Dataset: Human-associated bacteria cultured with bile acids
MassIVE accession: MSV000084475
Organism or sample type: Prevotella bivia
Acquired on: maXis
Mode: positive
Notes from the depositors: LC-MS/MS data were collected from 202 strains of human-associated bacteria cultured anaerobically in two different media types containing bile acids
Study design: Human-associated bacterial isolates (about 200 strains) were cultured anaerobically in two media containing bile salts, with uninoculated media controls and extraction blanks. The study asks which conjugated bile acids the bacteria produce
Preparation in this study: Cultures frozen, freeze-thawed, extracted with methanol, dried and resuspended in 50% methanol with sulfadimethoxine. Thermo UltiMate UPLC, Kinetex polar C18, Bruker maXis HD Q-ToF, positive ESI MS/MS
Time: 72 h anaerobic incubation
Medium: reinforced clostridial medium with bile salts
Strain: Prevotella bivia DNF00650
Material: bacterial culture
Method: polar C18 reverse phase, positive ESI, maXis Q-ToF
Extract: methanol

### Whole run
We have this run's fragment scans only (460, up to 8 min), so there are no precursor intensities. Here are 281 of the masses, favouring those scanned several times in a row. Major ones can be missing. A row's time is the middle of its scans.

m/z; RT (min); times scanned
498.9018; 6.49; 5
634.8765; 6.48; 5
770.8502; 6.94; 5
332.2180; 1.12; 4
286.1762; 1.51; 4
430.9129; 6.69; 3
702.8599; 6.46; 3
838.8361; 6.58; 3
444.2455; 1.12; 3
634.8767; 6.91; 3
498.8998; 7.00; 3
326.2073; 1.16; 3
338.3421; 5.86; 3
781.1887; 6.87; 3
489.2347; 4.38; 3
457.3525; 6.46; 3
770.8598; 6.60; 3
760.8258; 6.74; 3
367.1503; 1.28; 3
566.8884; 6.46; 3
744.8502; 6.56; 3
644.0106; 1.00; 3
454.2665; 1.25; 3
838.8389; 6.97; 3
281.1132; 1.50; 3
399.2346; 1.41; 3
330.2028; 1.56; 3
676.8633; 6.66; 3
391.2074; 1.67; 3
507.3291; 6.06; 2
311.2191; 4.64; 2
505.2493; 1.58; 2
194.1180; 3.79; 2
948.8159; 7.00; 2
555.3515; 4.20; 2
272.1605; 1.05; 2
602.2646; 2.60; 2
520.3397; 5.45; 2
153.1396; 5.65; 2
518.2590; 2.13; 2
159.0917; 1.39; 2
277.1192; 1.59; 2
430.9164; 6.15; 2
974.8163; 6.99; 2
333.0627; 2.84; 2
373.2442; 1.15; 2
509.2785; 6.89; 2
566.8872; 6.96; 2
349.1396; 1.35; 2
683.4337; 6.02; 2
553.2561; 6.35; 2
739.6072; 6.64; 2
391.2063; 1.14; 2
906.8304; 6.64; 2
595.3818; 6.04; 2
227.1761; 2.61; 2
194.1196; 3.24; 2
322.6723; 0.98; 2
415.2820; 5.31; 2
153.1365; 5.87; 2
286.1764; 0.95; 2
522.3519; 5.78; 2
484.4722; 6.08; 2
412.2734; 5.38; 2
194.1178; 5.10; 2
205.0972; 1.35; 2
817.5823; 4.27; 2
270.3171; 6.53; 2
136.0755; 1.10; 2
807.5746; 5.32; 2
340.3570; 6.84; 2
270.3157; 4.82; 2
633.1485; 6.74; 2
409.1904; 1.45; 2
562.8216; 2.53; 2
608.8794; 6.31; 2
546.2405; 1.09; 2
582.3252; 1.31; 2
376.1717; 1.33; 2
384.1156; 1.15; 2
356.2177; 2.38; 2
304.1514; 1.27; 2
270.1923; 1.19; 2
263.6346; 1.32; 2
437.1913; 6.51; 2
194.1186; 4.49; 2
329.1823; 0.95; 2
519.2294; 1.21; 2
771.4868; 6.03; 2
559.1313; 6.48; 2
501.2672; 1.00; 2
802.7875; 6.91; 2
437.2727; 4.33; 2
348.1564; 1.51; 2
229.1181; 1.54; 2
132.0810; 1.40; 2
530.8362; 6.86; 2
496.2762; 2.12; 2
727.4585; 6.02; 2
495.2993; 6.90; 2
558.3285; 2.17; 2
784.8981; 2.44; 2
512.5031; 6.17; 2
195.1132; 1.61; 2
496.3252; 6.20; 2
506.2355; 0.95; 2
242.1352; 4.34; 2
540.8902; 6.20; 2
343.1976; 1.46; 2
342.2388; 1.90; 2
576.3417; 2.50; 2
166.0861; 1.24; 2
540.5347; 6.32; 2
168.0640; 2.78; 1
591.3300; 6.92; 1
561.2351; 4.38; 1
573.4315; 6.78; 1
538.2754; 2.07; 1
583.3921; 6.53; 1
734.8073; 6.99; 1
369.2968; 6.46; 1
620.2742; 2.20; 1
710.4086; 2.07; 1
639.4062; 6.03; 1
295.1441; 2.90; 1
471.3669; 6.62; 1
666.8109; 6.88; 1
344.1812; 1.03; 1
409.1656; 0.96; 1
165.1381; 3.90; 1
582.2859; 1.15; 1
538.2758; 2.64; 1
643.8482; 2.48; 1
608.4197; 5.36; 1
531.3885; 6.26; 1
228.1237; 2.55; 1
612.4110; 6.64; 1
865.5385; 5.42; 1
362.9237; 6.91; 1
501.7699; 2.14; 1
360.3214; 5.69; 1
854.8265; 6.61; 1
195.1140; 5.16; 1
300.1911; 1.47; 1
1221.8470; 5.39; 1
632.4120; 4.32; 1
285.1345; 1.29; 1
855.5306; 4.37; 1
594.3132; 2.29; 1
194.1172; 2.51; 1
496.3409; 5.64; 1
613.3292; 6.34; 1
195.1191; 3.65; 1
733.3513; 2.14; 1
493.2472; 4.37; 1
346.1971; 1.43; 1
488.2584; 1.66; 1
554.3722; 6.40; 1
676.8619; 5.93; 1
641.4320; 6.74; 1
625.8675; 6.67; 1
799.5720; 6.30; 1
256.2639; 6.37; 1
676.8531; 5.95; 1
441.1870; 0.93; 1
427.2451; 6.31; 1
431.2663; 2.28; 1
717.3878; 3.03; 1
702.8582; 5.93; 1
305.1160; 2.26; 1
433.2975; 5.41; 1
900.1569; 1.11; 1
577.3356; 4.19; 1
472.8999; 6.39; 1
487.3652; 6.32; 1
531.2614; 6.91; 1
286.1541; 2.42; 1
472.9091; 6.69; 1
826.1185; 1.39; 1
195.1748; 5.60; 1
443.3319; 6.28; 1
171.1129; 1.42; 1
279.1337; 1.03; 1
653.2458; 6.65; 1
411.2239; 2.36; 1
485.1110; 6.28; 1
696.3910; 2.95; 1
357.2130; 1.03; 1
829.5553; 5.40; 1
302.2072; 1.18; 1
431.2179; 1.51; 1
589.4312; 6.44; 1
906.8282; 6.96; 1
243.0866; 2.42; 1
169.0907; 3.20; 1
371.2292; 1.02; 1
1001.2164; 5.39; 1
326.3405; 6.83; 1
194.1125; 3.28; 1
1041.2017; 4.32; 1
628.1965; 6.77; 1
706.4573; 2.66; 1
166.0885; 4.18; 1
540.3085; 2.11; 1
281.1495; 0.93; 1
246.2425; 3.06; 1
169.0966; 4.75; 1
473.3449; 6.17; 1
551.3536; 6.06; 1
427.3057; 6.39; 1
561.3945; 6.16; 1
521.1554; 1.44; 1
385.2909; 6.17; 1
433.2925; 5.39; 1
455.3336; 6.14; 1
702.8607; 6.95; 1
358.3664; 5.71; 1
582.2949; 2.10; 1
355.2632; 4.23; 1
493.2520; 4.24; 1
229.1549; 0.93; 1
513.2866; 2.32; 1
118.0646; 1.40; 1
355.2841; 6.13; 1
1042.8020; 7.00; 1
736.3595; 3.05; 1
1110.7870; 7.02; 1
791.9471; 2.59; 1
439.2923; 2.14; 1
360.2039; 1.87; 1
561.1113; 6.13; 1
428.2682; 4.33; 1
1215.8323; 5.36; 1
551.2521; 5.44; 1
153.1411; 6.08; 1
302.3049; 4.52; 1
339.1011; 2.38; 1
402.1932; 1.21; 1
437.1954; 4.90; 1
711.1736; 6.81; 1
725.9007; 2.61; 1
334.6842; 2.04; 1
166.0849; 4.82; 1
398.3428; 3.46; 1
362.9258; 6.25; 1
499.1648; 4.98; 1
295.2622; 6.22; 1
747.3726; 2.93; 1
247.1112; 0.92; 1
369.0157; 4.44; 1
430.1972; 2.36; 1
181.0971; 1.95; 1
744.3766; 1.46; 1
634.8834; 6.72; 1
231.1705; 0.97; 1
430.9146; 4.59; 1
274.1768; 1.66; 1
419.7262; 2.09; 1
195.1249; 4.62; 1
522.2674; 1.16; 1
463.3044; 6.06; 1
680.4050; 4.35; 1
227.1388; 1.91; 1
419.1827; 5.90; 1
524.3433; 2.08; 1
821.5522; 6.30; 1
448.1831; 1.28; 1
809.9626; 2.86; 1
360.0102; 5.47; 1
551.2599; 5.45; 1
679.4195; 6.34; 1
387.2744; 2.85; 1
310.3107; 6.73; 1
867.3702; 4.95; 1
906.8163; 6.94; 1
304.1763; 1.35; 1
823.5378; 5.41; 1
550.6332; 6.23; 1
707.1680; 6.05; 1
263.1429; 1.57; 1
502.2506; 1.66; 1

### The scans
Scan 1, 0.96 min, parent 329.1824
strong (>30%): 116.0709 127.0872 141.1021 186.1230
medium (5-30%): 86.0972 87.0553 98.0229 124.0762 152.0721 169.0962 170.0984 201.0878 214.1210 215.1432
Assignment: Tentatively Asn-Val-Pro, CC(C)C(NC(=O)C(N)CC(N)=O)C(=O)N1CCCC1C(=O)O or a related isomer (C14H24N4O5, [M+H]+).
Peak assignments: m/z 86.0972 C5H12N+; m/z 87.0553 C3H7N2O+; m/z 98.0229 C4H4NO2+; m/z 116.0709 C5H10NO2+; m/z 124.0762 C7H10NO+; m/z 127.0872 C6H11N2O+; m/z 141.1021 C7H13N2O+; m/z 169.0962 C8H13N2O2+; m/z 186.1230 C8H16N3O2+; m/z 201.0878 C8H13N2O4+
Ranked candidates for C14H24N4O5 [M+H]+: Asn-Val-Pro, CC(C)C(NC(=O)C(N)CC(N)=O)C(=O)N1CCCC1C(=O)O: 0.41; not listed: 0.59

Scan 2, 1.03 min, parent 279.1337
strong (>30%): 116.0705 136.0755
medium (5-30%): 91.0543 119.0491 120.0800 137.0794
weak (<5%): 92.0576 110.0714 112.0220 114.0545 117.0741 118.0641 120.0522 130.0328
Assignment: Tentative: tyrosyl-proline (C14H18N2O4, [M+H]+), c1cc(O)ccc1CC(N)C(=O)N1CCCC1C(=O)O, or a close isomer.
Peak assignments: m/z 91.0543 C7H7+; m/z 114.0545 C5H8NO2+; m/z 116.0705 C5H10NO2+; m/z 119.0491 C8H7O+; m/z 120.0800 C8H10N+; m/z 136.0755 C8H10NO+

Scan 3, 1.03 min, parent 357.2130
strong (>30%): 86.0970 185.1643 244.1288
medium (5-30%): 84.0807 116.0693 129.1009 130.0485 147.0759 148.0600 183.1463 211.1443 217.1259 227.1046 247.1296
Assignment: Tentatively Ile-Pro-Gln, CCC(C)C(N)C(=O)N1CCCC1C(=O)NC(CCC(N)=O)C(=O)O or a related isomer (C16H28N4O5, [M+H]+).
Peak assignments: m/z 84.0807 C5H10N+; m/z 86.0970 C5H12N+; m/z 147.0759 C5H11N2O3+; m/z 148.0600 C5H10NO4+; m/z 185.1643 C10H21N2O+; m/z 211.1443 C11H19N2O2+; m/z 244.1288 C10H18N3O4+; m/z 247.1296 C10H19N2O5+
Ranked candidates for C16H28N4O5 [M+H]+: Ile-Pro-Gln, CCC(C)C(N)C(=O)N1CCCC1C(=O)NC(CCC(N)=O)C(=O)O: 0.07; Leu-Pro-Gln, CC(C)CC(N)C(=O)N1CCCC1C(=O)NC(CCC(N)=O)C(=O)O: 0.06; not listed: 0.87

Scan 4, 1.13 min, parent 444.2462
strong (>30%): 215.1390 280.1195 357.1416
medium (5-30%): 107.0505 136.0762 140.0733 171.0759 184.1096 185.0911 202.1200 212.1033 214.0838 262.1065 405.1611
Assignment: C19H34N5O7+; most likely C19H33N5O7 as [M+H]+. No structure assigned.
Peak assignments: m/z 136.0762 C8H10NO+; m/z 171.0759 C7H11N2O3+; m/z 185.0911 C8H13N2O3+; m/z 212.1033 C9H14N3O3+; m/z 215.1390 C10H19N2O3+; m/z 280.1195 C14H18NO5+; m/z 357.1416 C14H21N4O7+ loss of C5H13N
Ranked candidates for C19H33N5O7 [M+H]+: CC(C)C(NC(=O)C1CCCN1C(=O)C(NC(=O)C(N)CCC(N)=O)C(C)O)C(=O)O (in silico): 0.13; not listed: 0.87

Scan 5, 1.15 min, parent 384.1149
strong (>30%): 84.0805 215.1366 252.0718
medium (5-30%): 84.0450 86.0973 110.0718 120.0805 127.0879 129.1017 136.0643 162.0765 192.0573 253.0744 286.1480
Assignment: Likely S-N6-succinyladenosine, O=C(O)CC(Nc1ncnc2c1ncn2C1OC(CO)C(O)C1O)C(=O)O (C14H17N5O8, [M+H]+).
Peak assignments: m/z 84.0450 C4H6NO+; m/z 84.0805 C5H10N+; m/z 86.0973 C5H12N+; m/z 110.0718 C5H8N3+; m/z 120.0805 C8H10N+; m/z 129.1017 C6H13N2O+
Ranked candidates for C14H17N5O8 [M+H]+: S-N6-succinyladenosine, O=C(O)CC(Nc1ncnc2c1ncn2C1OC(CO)C(O)C1O)C(=O)O: 0.79; not listed: 0.21

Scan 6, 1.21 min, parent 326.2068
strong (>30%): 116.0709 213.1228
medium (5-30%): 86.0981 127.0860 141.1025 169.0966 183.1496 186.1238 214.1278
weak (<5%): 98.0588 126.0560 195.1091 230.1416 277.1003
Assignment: C16H28N3O4+; most likely C16H27N3O4 as [M+H]+. No structure assigned.
Peak assignments: m/z 116.0709 C5H10NO2+; m/z 127.0860 C6H11N2O+; m/z 141.1025 C7H13N2O+; m/z 169.0966 C8H13N2O2+; m/z 183.1496 C10H19N2O+; m/z 186.1238 C8H16N3O2+; m/z 213.1228 C10H17N2O3+
Ranked candidates for C16H27N3O4 [M+H]+: Ile-Pro-Pro, CCC(C)C(N)C(=O)N1CCCC1C(=O)N1CCCC1C(=O)O: 0.36; Leu-Pro-Pro, CC(C)CC(N)C(=O)N1CCCC1C(=O)N1CCCC1C(=O)O: 0.34; not listed: 0.30

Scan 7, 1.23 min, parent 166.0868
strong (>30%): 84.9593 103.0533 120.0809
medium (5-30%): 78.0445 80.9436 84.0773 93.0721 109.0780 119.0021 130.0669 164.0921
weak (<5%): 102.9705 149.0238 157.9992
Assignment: Likely Phenylalanine, NC(Cc1ccccc1)C(=O)O (C9H11NO2, [M+H]+). This scan alone may not settle the call.
Peak assignments: m/z 103.0533 C8H7+ loss of CH5NO2; m/z 120.0809 C8H10N+ phenylalanine immonium
Ranked candidates for C9H11NO2 [M+H]+: Phenylalanine, NC(Cc1ccccc1)C(=O)O: 0.86; not listed: 0.14

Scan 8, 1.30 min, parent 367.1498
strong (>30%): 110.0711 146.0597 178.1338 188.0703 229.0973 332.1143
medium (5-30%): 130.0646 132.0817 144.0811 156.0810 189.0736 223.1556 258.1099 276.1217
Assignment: [M+H]+ of C17H22N2O7; best candidate, uncertain: 1-beta-D-Glucopyranosyl-L-tryptophan, NC(Cc1cn(C2OC(CO)C(O)C(O)C2O)c2ccccc12)C(=O)O.
Peak assignments: m/z 130.0646 C9H8N+; m/z 132.0817 C9H10N+; m/z 144.0811 C10H10N+; m/z 146.0597 C9H8NO+; m/z 156.0810 C11H10N+; m/z 188.0703 C11H10NO2+; m/z 223.1556 C13H21NO2+•; m/z 229.0973 C13H13N2O2+; m/z 258.1099 C12H18O6+•; m/z 276.1217 C15H18NO4+ loss of C2H5NO3; m/z 332.1143 C17H18NO6+ loss of H2O + NH3
Ranked candidates for C17H22N2O7 [M+H]+: 1-beta-D-Glucopyranosyl-L-tryptophan, NC(Cc1cn(C2OC(CO)C(O)C(O)C2O)c2ccccc12)C(=O)O: 0.68; Tryptophan 2-C-mannoside, NC(Cc1c(C2OC(CO)C(O)C(O)C2O)[nH]c2ccccc12)C(=O)O: 0.09; not listed: 0.23

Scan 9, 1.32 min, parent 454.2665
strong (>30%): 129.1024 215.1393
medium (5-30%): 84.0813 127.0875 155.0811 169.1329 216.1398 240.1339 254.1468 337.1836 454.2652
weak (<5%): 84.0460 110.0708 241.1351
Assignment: C21H36N5O6+; most likely C21H35N5O6 as [M+H]+. No structure assigned.
Peak assignments: m/z 84.0813 C5H10N+; m/z 110.0708 C5H8N3+; m/z 127.0875 C6H11N2O+; m/z 129.1024 C6H13N2O+; m/z 155.0811 C7H11N2O2+; m/z 169.1329 C9H17N2O+; m/z 215.1393 C10H19N2O3+; m/z 240.1339 C11H18N3O3+; m/z 254.1468 C7H20N5O5+; m/z 454.2652 C21H36N5O6+ (precursor)
Ranked candidates for C21H35N5O6 [M+H]+: CC(C)C(NC(=O)C1CCCN1C(=O)C(CCCCN)NC(=O)C1CCC(=O)N1)C(=O)O (in silico): 0.22; not listed: 0.78

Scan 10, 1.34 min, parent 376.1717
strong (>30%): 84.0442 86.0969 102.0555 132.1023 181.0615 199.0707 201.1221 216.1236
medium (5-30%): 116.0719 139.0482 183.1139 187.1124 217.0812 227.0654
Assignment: Tentatively Glu-Asp-Ile, CCC(C)C(NC(=O)C(CC(=O)O)NC(=O)C(N)CCC(=O)O)C(=O)O or a related isomer (C15H25N3O8, [M+H]+). Class: Polypeptides.
Peak assignments: m/z 84.0442 C4H6NO+; m/z 86.0969 C5H12N+; m/z 102.0555 C4H8NO2+; m/z 132.1023 C6H14NO2+; m/z 181.0615 C8H9N2O3+; m/z 183.1139 C9H15N2O2+; m/z 187.1124 C13H15O+; m/z 199.0707 C8H11N2O4+; m/z 201.1221 C9H17N2O3+; m/z 216.1236 C10H18NO4+; m/z 217.0812 C8H13N2O5+; m/z 227.0654 C9H11N2O5+
Ranked candidates for C15H25N3O8 [M+H]+: Glu-Asp-Ile, CCC(C)C(NC(=O)C(CC(=O)O)NC(=O)C(N)CCC(=O)O)C(=O)O: 0.28; Glu-Asp-Leu, CC(C)CC(NC(=O)C(CC(=O)O)NC(=O)C(N)CCC(=O)O)C(=O)O: 0.05; not listed: 0.67

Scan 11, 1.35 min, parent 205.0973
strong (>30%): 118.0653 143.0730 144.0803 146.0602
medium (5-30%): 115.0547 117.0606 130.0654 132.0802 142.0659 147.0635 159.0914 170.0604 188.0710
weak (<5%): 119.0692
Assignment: Putatively Tryptophan (C11H12N2O2, [M+H]+): NC(Cc1c[nH]c2ccccc12)C(=O)O No standard was run, so an isomer is possible.
Peak assignments: m/z 115.0547 C9H7+ loss of C2H6N2O2; m/z 118.0653 C8H8N+ (piece *c1c[nH]c2ccccc12); m/z 130.0654 C9H8N+ indolylmethyl (quinolinium); m/z 132.0802 C9H10N+ (piece *Cc1c[nH]c2ccccc12); m/z 142.0659 C10H8N+ loss of CH5NO2; m/z 143.0730 C10H9N+•; m/z 144.0803 C10H10N+ loss of CH3NO2; m/z 146.0602 C9H8NO+ loss of C2H5NO; m/z 159.0914 C10H11N2+ tryptophan immonium; m/z 170.0604 C11H8NO+ loss of H2O + NH3; m/z 188.0710 C11H10NO2+ loss of NH3

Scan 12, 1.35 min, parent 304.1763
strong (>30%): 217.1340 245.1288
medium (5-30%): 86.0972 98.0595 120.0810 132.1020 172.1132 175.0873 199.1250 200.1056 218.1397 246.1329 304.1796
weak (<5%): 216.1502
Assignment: [M+H]+ of C15H21N5O2; probably N=C(N)NCCCC1NC(=O)C(Cc2ccccc2)NC1=O or a near isomer.
Peak assignments: m/z 86.0972 C5H12N+; m/z 98.0595 C5H8NO+; m/z 120.0810 C8H10N+; m/z 132.1020 C6H14NO2+; m/z 175.0873 C10H11N2O+; m/z 200.1056 C11H12N4+•; m/z 216.1502 C13H18N3+ loss of C2H4N2O2; m/z 217.1340 C13H17N2O+ loss of C2H5N3O; m/z 245.1288 C14H17N2O2+ loss of CH5N3; m/z 304.1796 C15H22N5O2+ (precursor)

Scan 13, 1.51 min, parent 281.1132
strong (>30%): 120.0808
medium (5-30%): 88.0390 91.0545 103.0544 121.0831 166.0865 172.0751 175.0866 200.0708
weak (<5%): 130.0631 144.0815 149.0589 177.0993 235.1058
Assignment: Tentative: Asp-Phe (C13H16N2O5, [M+H]+), NC(CC(=O)O)C(O)=NC(Cc1ccccc1)C(=O)O, or a close isomer.
Peak assignments: m/z 88.0390 C3H6NO2+; m/z 91.0545 C7H7+; m/z 103.0544 C8H7+; m/z 120.0808 C8H10N+; m/z 144.0815 C10H10N+; m/z 149.0589 C9H9O2+; m/z 166.0865 C9H12NO2+; m/z 172.0751 C11H10NO+; m/z 175.0866 C10H11N2O+; m/z 200.0708 C12H10NO2+

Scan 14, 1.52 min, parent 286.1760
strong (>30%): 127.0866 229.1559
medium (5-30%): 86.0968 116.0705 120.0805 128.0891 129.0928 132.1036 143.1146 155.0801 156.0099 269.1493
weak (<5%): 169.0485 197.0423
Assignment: C13H24N3O4+; most likely C13H23N3O4 as [M+H]+. No structure assigned.
Peak assignments: m/z 86.0968 C5H12N+; m/z 116.0705 C5H10NO2+; m/z 120.0805 C8H10N+; m/z 127.0866 C6H11N2O+; m/z 229.1559 C11H21N2O3+ loss of C2H3NO; m/z 269.1493 C13H21N2O4+ loss of NH3
Ranked candidates for C13H23N3O4 [M+H]+: Gly-Pro-Ile, CCC(C)C(NC(=O)C1CCCN1C(=O)CN)C(=O)O: 0.15; Gly-Pro-Leu, CC(C)CC(NC(=O)C1CCCN1C(=O)CN)C(=O)O: 0.13; not listed: 0.72

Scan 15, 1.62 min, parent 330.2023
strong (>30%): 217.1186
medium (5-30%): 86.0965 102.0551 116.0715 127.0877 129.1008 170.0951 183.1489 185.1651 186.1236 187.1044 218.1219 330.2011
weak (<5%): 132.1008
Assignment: C15H28N3O5+; most likely C15H27N3O5 as [M+H]+. No structure assigned.
Peak assignments: m/z 86.0965 C5H12N+; m/z 102.0551 C4H8NO2+; m/z 116.0715 C5H10NO2+; m/z 183.1489 C10H19N2O+; m/z 185.1651 C10H21N2O+; m/z 186.1236 C8H16N3O2+; m/z 217.1186 C9H17N2O4+; m/z 330.2011 C15H28N3O5+ (precursor)

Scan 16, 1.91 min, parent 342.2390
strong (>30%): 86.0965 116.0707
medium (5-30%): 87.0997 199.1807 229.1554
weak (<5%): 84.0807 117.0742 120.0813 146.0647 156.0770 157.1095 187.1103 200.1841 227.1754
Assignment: Tentatively Ile-Ile-Pro, CCC(C)C(N)C(=O)NC(C(=O)N1CCCC1C(=O)O)C(C)CC or a related isomer (C17H31N3O4, [M+H]+).
Peak assignments: m/z 86.0965 C5H12N+; m/z 116.0707 C5H10NO2+; m/z 199.1807 C11H23N2O+; m/z 227.1754 C12H23N2O2+; m/z 229.1554 C11H21N2O3+
Ranked candidates for C17H31N3O4 [M+H]+: Ile-Ile-Pro, CCC(C)C(N)C(=O)NC(C(=O)N1CCCC1C(=O)O)C(C)CC: 0.12; Ile-Leu-Pro, CCC(C)C(N)C(=O)NC(CC(C)C)C(=O)N1CCCC1C(=O)O: 0.08; Leu-Ile-Pro, CCC(C)C(NC(=O)C(N)CC(C)C)C(=O)N1CCCC1C(=O)O: 0.05; Leu-Leu-Pro, CC(C)CC(N)C(=O)NC(CC(C)C)C(=O)N1CCCC1C(=O)O: 0.05; not listed: 0.70

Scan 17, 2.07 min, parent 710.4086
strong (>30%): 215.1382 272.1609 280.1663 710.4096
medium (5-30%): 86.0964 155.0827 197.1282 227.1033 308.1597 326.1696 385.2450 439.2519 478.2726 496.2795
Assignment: Tentatively CC(C)CC(NC(=O)C(NC(=O)C1CCCN1C(=O)C(N)CCC(=O)O)C(C)C)C(=O)NCC(=O)N1CCCC1C(=O)NC(C(=O)O)C(C)C or a related isomer (C33H55N7O10, [M+H]+). Class: Polypeptides.
Peak assignments: m/z 86.0964 C5H12N+; m/z 197.1282 C10H17N2O2+; m/z 215.1382 C10H19N2O3+; m/z 280.1663 C14H22N3O3+; m/z 308.1597 C15H22N3O4+; m/z 710.4096 C33H56N7O10+ (precursor)
Ranked candidates for C33H55N7O10 [M+H]+: CC(C)CC(NC(=O)C(NC(=O)C1CCCN1C(=O)C(N)CCC(=O)O)C(C)C)C(=O)NCC(=O)N1CCCC1C(=O)NC(C(=O)O)C(C)C: 0.38; not listed: 0.62

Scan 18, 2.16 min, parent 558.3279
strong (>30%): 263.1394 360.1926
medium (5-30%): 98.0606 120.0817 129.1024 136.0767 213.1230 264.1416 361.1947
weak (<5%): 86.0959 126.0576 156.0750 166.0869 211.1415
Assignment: Tentatively CC(C)C(N)C(=O)NC(C(=O)N1CCCC1C(=O)N1CCCC1C(=O)NC(Cc1ccccc1)C(=O)O)C(C)C or a related isomer (C29H43N5O6, [M+H]+).
Peak assignments: m/z 86.0959 C5H12N+; m/z 98.0606 C5H8NO+; m/z 120.0817 C8H10N+; m/z 129.1024 C6H13N2O+; m/z 166.0869 C9H12NO2+; m/z 213.1230 C10H17N2O3+; m/z 263.1394 C14H19N2O3+; m/z 360.1926 C19H26N3O4+
Ranked candidates for C29H43N5O6 [M+H]+: CC(C)C(N)C(=O)NC(C(=O)N1CCCC1C(=O)N1CCCC1C(=O)NC(Cc1ccccc1)C(=O)O)C(C)C: 0.38; not listed: 0.62

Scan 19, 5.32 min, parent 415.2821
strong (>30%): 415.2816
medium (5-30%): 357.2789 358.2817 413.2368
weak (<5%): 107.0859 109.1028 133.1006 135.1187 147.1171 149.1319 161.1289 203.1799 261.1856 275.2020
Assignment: [M+Na]+ of C24H40O4. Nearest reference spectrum ChenoDeoxyCholic acid, CC12CCC3C(C(O)CC4CC(O)CCC43C)C1CCC2C(C)CCC(=O)O; the fit is partial, so an isomer is as likely. Could also be Isodeoxycholic acid (CC(CCC(=O)O)C1CCC2C3C(O)CC4CCCCC4(C)C3CC(O)C12C).
Peak assignments: m/z 107.0859 C8H11+; m/z 133.1006 C10H13+; m/z 147.1171 C11H15+; m/z 149.1319 C11H17+; m/z 203.1799 C15H23+; m/z 261.1856 C17H25O2+; m/z 275.2020 C18H27O2+; m/z 357.2789 C24H37O2+; m/z 415.2816 C24H40NaO4+ (precursor)

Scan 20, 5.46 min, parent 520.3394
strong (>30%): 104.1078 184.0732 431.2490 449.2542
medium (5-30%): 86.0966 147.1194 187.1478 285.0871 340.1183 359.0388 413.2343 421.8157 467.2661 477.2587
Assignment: LPC 18:2, C26H50NO7P, [M+H]+; lysophosphatidylcholine by its class-specific fragments. The chain is known only by its carbons and double bonds.
Peak assignments: m/z 86.0966 C5H12N+; m/z 104.1078 C5H14NO+; m/z 184.0732 C5H15NO4P+; m/z 187.1478 C14H19+; m/z 285.0871 C13H18O5P+

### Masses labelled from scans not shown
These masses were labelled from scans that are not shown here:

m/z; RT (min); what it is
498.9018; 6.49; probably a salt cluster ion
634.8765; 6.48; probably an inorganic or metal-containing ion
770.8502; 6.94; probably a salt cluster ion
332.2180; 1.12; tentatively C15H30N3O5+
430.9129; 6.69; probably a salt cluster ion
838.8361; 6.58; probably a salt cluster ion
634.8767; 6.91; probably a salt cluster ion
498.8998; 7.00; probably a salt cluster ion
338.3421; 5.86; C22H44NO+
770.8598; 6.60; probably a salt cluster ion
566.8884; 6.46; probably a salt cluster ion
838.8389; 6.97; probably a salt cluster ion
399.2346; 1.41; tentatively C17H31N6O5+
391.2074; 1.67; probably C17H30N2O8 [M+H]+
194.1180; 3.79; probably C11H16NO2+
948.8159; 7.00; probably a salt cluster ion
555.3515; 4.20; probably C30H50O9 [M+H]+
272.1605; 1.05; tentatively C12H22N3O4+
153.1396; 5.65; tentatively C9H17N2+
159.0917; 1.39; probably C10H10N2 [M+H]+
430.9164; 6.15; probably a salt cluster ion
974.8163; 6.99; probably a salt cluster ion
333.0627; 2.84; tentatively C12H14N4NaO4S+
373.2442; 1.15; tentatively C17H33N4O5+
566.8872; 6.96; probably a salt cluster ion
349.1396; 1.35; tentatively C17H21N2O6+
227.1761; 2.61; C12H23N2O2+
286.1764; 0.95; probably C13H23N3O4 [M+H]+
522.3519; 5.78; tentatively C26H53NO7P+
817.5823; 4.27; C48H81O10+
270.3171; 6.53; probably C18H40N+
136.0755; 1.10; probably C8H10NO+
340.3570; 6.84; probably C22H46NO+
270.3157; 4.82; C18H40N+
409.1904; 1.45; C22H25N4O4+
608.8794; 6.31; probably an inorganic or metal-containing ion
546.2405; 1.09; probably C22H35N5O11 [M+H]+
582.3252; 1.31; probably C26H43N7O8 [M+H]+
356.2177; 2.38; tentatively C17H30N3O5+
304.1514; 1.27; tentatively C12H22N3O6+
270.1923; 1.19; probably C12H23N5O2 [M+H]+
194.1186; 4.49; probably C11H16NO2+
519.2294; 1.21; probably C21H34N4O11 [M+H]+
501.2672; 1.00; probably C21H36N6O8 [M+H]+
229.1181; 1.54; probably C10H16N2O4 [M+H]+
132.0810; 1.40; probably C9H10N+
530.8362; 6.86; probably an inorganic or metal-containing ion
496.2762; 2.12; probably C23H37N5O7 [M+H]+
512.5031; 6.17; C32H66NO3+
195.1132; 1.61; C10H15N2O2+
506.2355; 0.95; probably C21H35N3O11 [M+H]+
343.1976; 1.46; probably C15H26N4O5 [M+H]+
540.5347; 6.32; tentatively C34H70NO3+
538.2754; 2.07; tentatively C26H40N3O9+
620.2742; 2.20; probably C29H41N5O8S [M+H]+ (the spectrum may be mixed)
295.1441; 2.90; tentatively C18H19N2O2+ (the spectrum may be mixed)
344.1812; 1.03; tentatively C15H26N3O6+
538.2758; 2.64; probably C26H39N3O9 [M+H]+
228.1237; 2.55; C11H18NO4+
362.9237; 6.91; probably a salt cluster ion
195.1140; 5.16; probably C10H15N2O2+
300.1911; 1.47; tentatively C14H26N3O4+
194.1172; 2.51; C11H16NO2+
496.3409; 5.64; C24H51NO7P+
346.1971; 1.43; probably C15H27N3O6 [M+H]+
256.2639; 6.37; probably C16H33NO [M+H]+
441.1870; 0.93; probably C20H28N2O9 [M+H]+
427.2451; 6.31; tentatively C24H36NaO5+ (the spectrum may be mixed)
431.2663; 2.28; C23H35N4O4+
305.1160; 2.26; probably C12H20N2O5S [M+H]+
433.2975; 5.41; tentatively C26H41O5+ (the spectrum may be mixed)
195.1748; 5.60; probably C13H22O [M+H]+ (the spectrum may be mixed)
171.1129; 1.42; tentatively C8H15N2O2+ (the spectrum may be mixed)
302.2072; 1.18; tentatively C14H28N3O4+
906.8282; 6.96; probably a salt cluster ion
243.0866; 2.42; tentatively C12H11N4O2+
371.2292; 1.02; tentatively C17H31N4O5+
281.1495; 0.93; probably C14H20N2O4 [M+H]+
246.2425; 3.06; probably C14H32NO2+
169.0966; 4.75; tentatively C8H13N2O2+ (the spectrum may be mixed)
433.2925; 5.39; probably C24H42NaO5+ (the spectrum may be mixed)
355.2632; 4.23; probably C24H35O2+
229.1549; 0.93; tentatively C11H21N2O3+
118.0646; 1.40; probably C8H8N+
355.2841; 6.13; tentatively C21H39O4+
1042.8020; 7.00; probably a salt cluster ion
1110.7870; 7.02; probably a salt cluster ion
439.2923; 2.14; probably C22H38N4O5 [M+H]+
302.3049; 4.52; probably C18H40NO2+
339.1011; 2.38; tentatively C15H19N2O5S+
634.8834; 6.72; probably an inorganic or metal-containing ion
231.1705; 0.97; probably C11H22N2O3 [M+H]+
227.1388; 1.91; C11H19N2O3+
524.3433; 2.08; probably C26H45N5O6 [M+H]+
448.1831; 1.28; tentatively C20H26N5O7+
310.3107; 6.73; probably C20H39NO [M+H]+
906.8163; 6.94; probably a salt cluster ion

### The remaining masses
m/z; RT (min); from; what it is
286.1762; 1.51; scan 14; probably C13H23N3O4 [M+H]+
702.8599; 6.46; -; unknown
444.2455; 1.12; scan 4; probably C19H33N5O7 [M+H]+
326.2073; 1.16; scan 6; probably C16H27N3O4 [M+H]+
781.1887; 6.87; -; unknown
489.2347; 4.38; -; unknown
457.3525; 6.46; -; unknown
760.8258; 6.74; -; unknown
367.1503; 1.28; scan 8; tentatively 1-beta-D-Glucopyranosyl-L-tryptophan, C17H22N2O7 [M+H]+
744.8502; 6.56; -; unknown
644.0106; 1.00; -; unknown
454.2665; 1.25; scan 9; probably C21H35N5O6 [M+H]+
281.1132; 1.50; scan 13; tentatively Asp-Phe or an isomer, C13H16N2O5 [M+H]+
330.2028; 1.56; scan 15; probably C15H27N3O5 [M+H]+
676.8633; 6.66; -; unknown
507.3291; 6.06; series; probably an ethoxylated polymer, one of a series 44.026 Da apart in neutral mass
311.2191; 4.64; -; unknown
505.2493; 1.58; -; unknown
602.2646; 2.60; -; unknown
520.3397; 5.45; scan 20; LPC 18:2, C26H50NO7P [M+H]+
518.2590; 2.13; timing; probably [M+Na]+ of the molecule that gives 496.2762 (C23H37N5O7)
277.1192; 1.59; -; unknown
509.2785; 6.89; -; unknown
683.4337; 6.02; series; probably an ethoxylated polymer, one of a series 44.026 Da apart in neutral mass
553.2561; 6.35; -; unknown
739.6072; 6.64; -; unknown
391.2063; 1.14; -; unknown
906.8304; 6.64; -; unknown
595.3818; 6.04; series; probably an ethoxylated polymer, one of a series 44.026 Da apart in neutral mass
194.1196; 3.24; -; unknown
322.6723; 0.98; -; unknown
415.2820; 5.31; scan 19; tentatively ChenoDeoxyCholic acid or an isomer, C24H40O4 [M+Na]+
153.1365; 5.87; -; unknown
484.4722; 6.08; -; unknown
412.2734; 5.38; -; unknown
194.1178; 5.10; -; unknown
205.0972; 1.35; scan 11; putatively Tryptophan, C11H12N2O2 [M+H]+
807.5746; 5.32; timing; probably [2M+Na]+ of the molecule that gives 415.2820 (tentatively ChenoDeoxyCholic acid or an isomer)
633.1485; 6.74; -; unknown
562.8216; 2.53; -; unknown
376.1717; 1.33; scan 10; tentatively Glu-Asp-Ile or an isomer, C15H25N3O8 [M+H]+
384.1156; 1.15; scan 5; likely S-N6-succinyladenosine, C14H17N5O8 [M+H]+
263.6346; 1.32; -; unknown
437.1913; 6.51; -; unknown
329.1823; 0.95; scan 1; tentatively Asn-Val-Pro or an isomer, C14H24N4O5 [M+H]+
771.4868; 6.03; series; probably an ethoxylated polymer, one of a series 44.026 Da apart in neutral mass
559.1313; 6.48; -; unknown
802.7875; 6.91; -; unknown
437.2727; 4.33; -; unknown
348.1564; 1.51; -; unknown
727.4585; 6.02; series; probably an ethoxylated polymer, one of a series 44.026 Da apart in neutral mass
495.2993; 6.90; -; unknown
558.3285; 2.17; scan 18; tentatively CC(C)C(N)C(=O)NC(C(=O)N1CCCC1C(=O)N1CCCC1C(=O)NC(Cc1ccccc1)C(=O)O)C(C)C or an isomer, C29H43N5O6 [M+H]+
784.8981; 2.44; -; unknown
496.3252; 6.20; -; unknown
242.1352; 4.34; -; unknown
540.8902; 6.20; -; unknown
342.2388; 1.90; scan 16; tentatively Ile-Ile-Pro or an isomer, C17H31N3O4 [M+H]+
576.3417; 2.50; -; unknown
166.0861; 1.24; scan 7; likely Phenylalanine, C9H11NO2 [M+H]+
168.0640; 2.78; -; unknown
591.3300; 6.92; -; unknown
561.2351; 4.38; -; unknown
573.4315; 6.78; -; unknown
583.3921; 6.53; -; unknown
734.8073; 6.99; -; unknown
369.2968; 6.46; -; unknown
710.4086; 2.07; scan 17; tentatively CC(C)CC(NC(=O)C(NC(=O)C1CCCN1C(=O)C(N)CCC(=O)O)C(C)C)C(=O)NCC(=O)N1CCCC1C(=O)NC(C(=O)O)C(C)C or an isomer, C33H55N7O10 [M+H]+
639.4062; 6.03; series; probably an ethoxylated polymer, one of a series 44.026 Da apart in neutral mass
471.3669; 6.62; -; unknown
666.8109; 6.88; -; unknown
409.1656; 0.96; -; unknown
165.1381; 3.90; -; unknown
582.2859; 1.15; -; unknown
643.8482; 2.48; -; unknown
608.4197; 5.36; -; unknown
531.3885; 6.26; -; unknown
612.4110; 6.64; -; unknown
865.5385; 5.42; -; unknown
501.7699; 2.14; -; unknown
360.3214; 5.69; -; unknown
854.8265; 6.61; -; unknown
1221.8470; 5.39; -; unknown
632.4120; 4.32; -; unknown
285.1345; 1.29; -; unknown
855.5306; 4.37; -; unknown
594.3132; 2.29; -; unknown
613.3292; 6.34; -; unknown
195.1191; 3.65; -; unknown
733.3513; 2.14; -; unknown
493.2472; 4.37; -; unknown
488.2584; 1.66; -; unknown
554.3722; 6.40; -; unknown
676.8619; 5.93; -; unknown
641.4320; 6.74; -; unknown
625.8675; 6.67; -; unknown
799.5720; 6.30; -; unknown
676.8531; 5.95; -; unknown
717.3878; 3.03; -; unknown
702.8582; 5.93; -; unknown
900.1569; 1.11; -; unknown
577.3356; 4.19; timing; probably [M+Na]+ of the molecule that gives 555.3515 (C30H50O9)
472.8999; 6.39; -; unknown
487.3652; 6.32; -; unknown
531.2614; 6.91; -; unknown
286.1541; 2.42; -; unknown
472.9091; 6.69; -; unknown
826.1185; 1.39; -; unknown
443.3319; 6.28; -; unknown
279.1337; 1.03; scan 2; tentatively tyrosyl-proline or an isomer, C14H18N2O4 [M+H]+
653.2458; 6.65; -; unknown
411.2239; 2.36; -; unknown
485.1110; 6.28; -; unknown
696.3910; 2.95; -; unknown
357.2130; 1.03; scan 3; tentatively Ile-Pro-Gln or an isomer, C16H28N4O5 [M+H]+
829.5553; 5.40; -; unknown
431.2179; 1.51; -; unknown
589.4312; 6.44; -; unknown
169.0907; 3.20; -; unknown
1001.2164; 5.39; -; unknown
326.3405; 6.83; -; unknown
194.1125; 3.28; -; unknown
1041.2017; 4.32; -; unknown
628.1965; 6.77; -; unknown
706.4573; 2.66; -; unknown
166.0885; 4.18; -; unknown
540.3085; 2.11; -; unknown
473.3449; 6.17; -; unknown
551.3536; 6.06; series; probably an ethoxylated polymer, one of a series 44.026 Da apart in neutral mass
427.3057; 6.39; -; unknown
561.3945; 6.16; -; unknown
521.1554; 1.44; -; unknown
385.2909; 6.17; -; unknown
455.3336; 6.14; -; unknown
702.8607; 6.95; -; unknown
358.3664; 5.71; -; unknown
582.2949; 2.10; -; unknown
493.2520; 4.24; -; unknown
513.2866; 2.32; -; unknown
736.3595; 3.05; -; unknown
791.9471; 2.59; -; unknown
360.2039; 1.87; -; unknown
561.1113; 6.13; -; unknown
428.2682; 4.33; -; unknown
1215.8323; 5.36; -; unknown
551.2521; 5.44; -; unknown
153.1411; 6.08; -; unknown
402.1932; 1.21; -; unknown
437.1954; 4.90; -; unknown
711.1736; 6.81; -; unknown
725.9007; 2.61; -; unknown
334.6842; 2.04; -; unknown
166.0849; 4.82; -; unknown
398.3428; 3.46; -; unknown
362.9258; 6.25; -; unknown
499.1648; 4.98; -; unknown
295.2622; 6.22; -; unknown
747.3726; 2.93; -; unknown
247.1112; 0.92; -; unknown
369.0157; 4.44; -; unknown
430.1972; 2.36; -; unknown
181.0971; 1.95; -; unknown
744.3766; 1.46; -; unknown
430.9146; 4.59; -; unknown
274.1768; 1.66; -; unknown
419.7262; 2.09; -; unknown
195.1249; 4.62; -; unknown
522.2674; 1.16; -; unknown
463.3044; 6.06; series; probably an ethoxylated polymer, one of a series 44.026 Da apart in neutral mass
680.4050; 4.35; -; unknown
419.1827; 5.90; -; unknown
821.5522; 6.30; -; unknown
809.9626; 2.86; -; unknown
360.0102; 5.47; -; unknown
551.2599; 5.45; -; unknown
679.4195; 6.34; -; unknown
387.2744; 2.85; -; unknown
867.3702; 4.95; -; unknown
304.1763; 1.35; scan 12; likely N=C(N)NCCCC1NC(=O)C(Cc2ccccc2)NC1=O or an isomer, C15H21N5O2 [M+H]+
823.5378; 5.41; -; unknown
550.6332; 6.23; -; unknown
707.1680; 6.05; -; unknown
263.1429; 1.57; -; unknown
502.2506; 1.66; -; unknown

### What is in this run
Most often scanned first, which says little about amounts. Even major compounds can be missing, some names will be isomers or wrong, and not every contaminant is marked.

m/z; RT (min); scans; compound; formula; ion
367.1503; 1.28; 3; tentatively 1-beta-D-Glucopyranosyl-L-tryptophan; C17H22N2O7; [M+H]+
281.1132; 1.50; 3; tentatively Asp-Phe or an isomer; C13H16N2O5; [M+H]+
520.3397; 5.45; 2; LPC 18:2; C26H50NO7P; [M+H]+
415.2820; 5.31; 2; tentatively ChenoDeoxyCholic acid or an isomer; C24H40O4; [M+Na]+
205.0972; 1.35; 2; putatively Tryptophan; C11H12N2O2; [M+H]+
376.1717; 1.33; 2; tentatively Glu-Asp-Ile or an isomer; C15H25N3O8; [M+H]+
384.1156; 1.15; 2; likely S-N6-succinyladenosine; C14H17N5O8; [M+H]+
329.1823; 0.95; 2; tentatively Asn-Val-Pro or an isomer; C14H24N4O5; [M+H]+
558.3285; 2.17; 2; tentatively CC(C)C(N)C(=O)NC(C(=O)N1CCCC1C(=O)N1CCCC1C(=O)NC(Cc1ccccc1)C(=O)O)C(C)C or an isomer; C29H43N5O6; [M+H]+
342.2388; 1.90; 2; tentatively Ile-Ile-Pro or an isomer; C17H31N3O4; [M+H]+
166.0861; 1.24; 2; likely Phenylalanine; C9H11NO2; [M+H]+
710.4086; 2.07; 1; tentatively CC(C)CC(NC(=O)C(NC(=O)C1CCCN1C(=O)C(N)CCC(=O)O)C(C)C)C(=O)NCC(=O)N1CCCC1C(=O)NC(C(=O)O)C(C)C or an isomer; C33H55N7O10; [M+H]+
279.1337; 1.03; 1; tentatively tyrosyl-proline or an isomer; C14H18N2O4; [M+H]+
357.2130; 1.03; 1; tentatively Ile-Pro-Gln or an isomer; C16H28N4O5; [M+H]+
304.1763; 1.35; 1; likely N=C(N)NCCCC1NC(=O)C(Cc2ccccc2)NC1=O or an isomer; C15H21N5O2; [M+H]+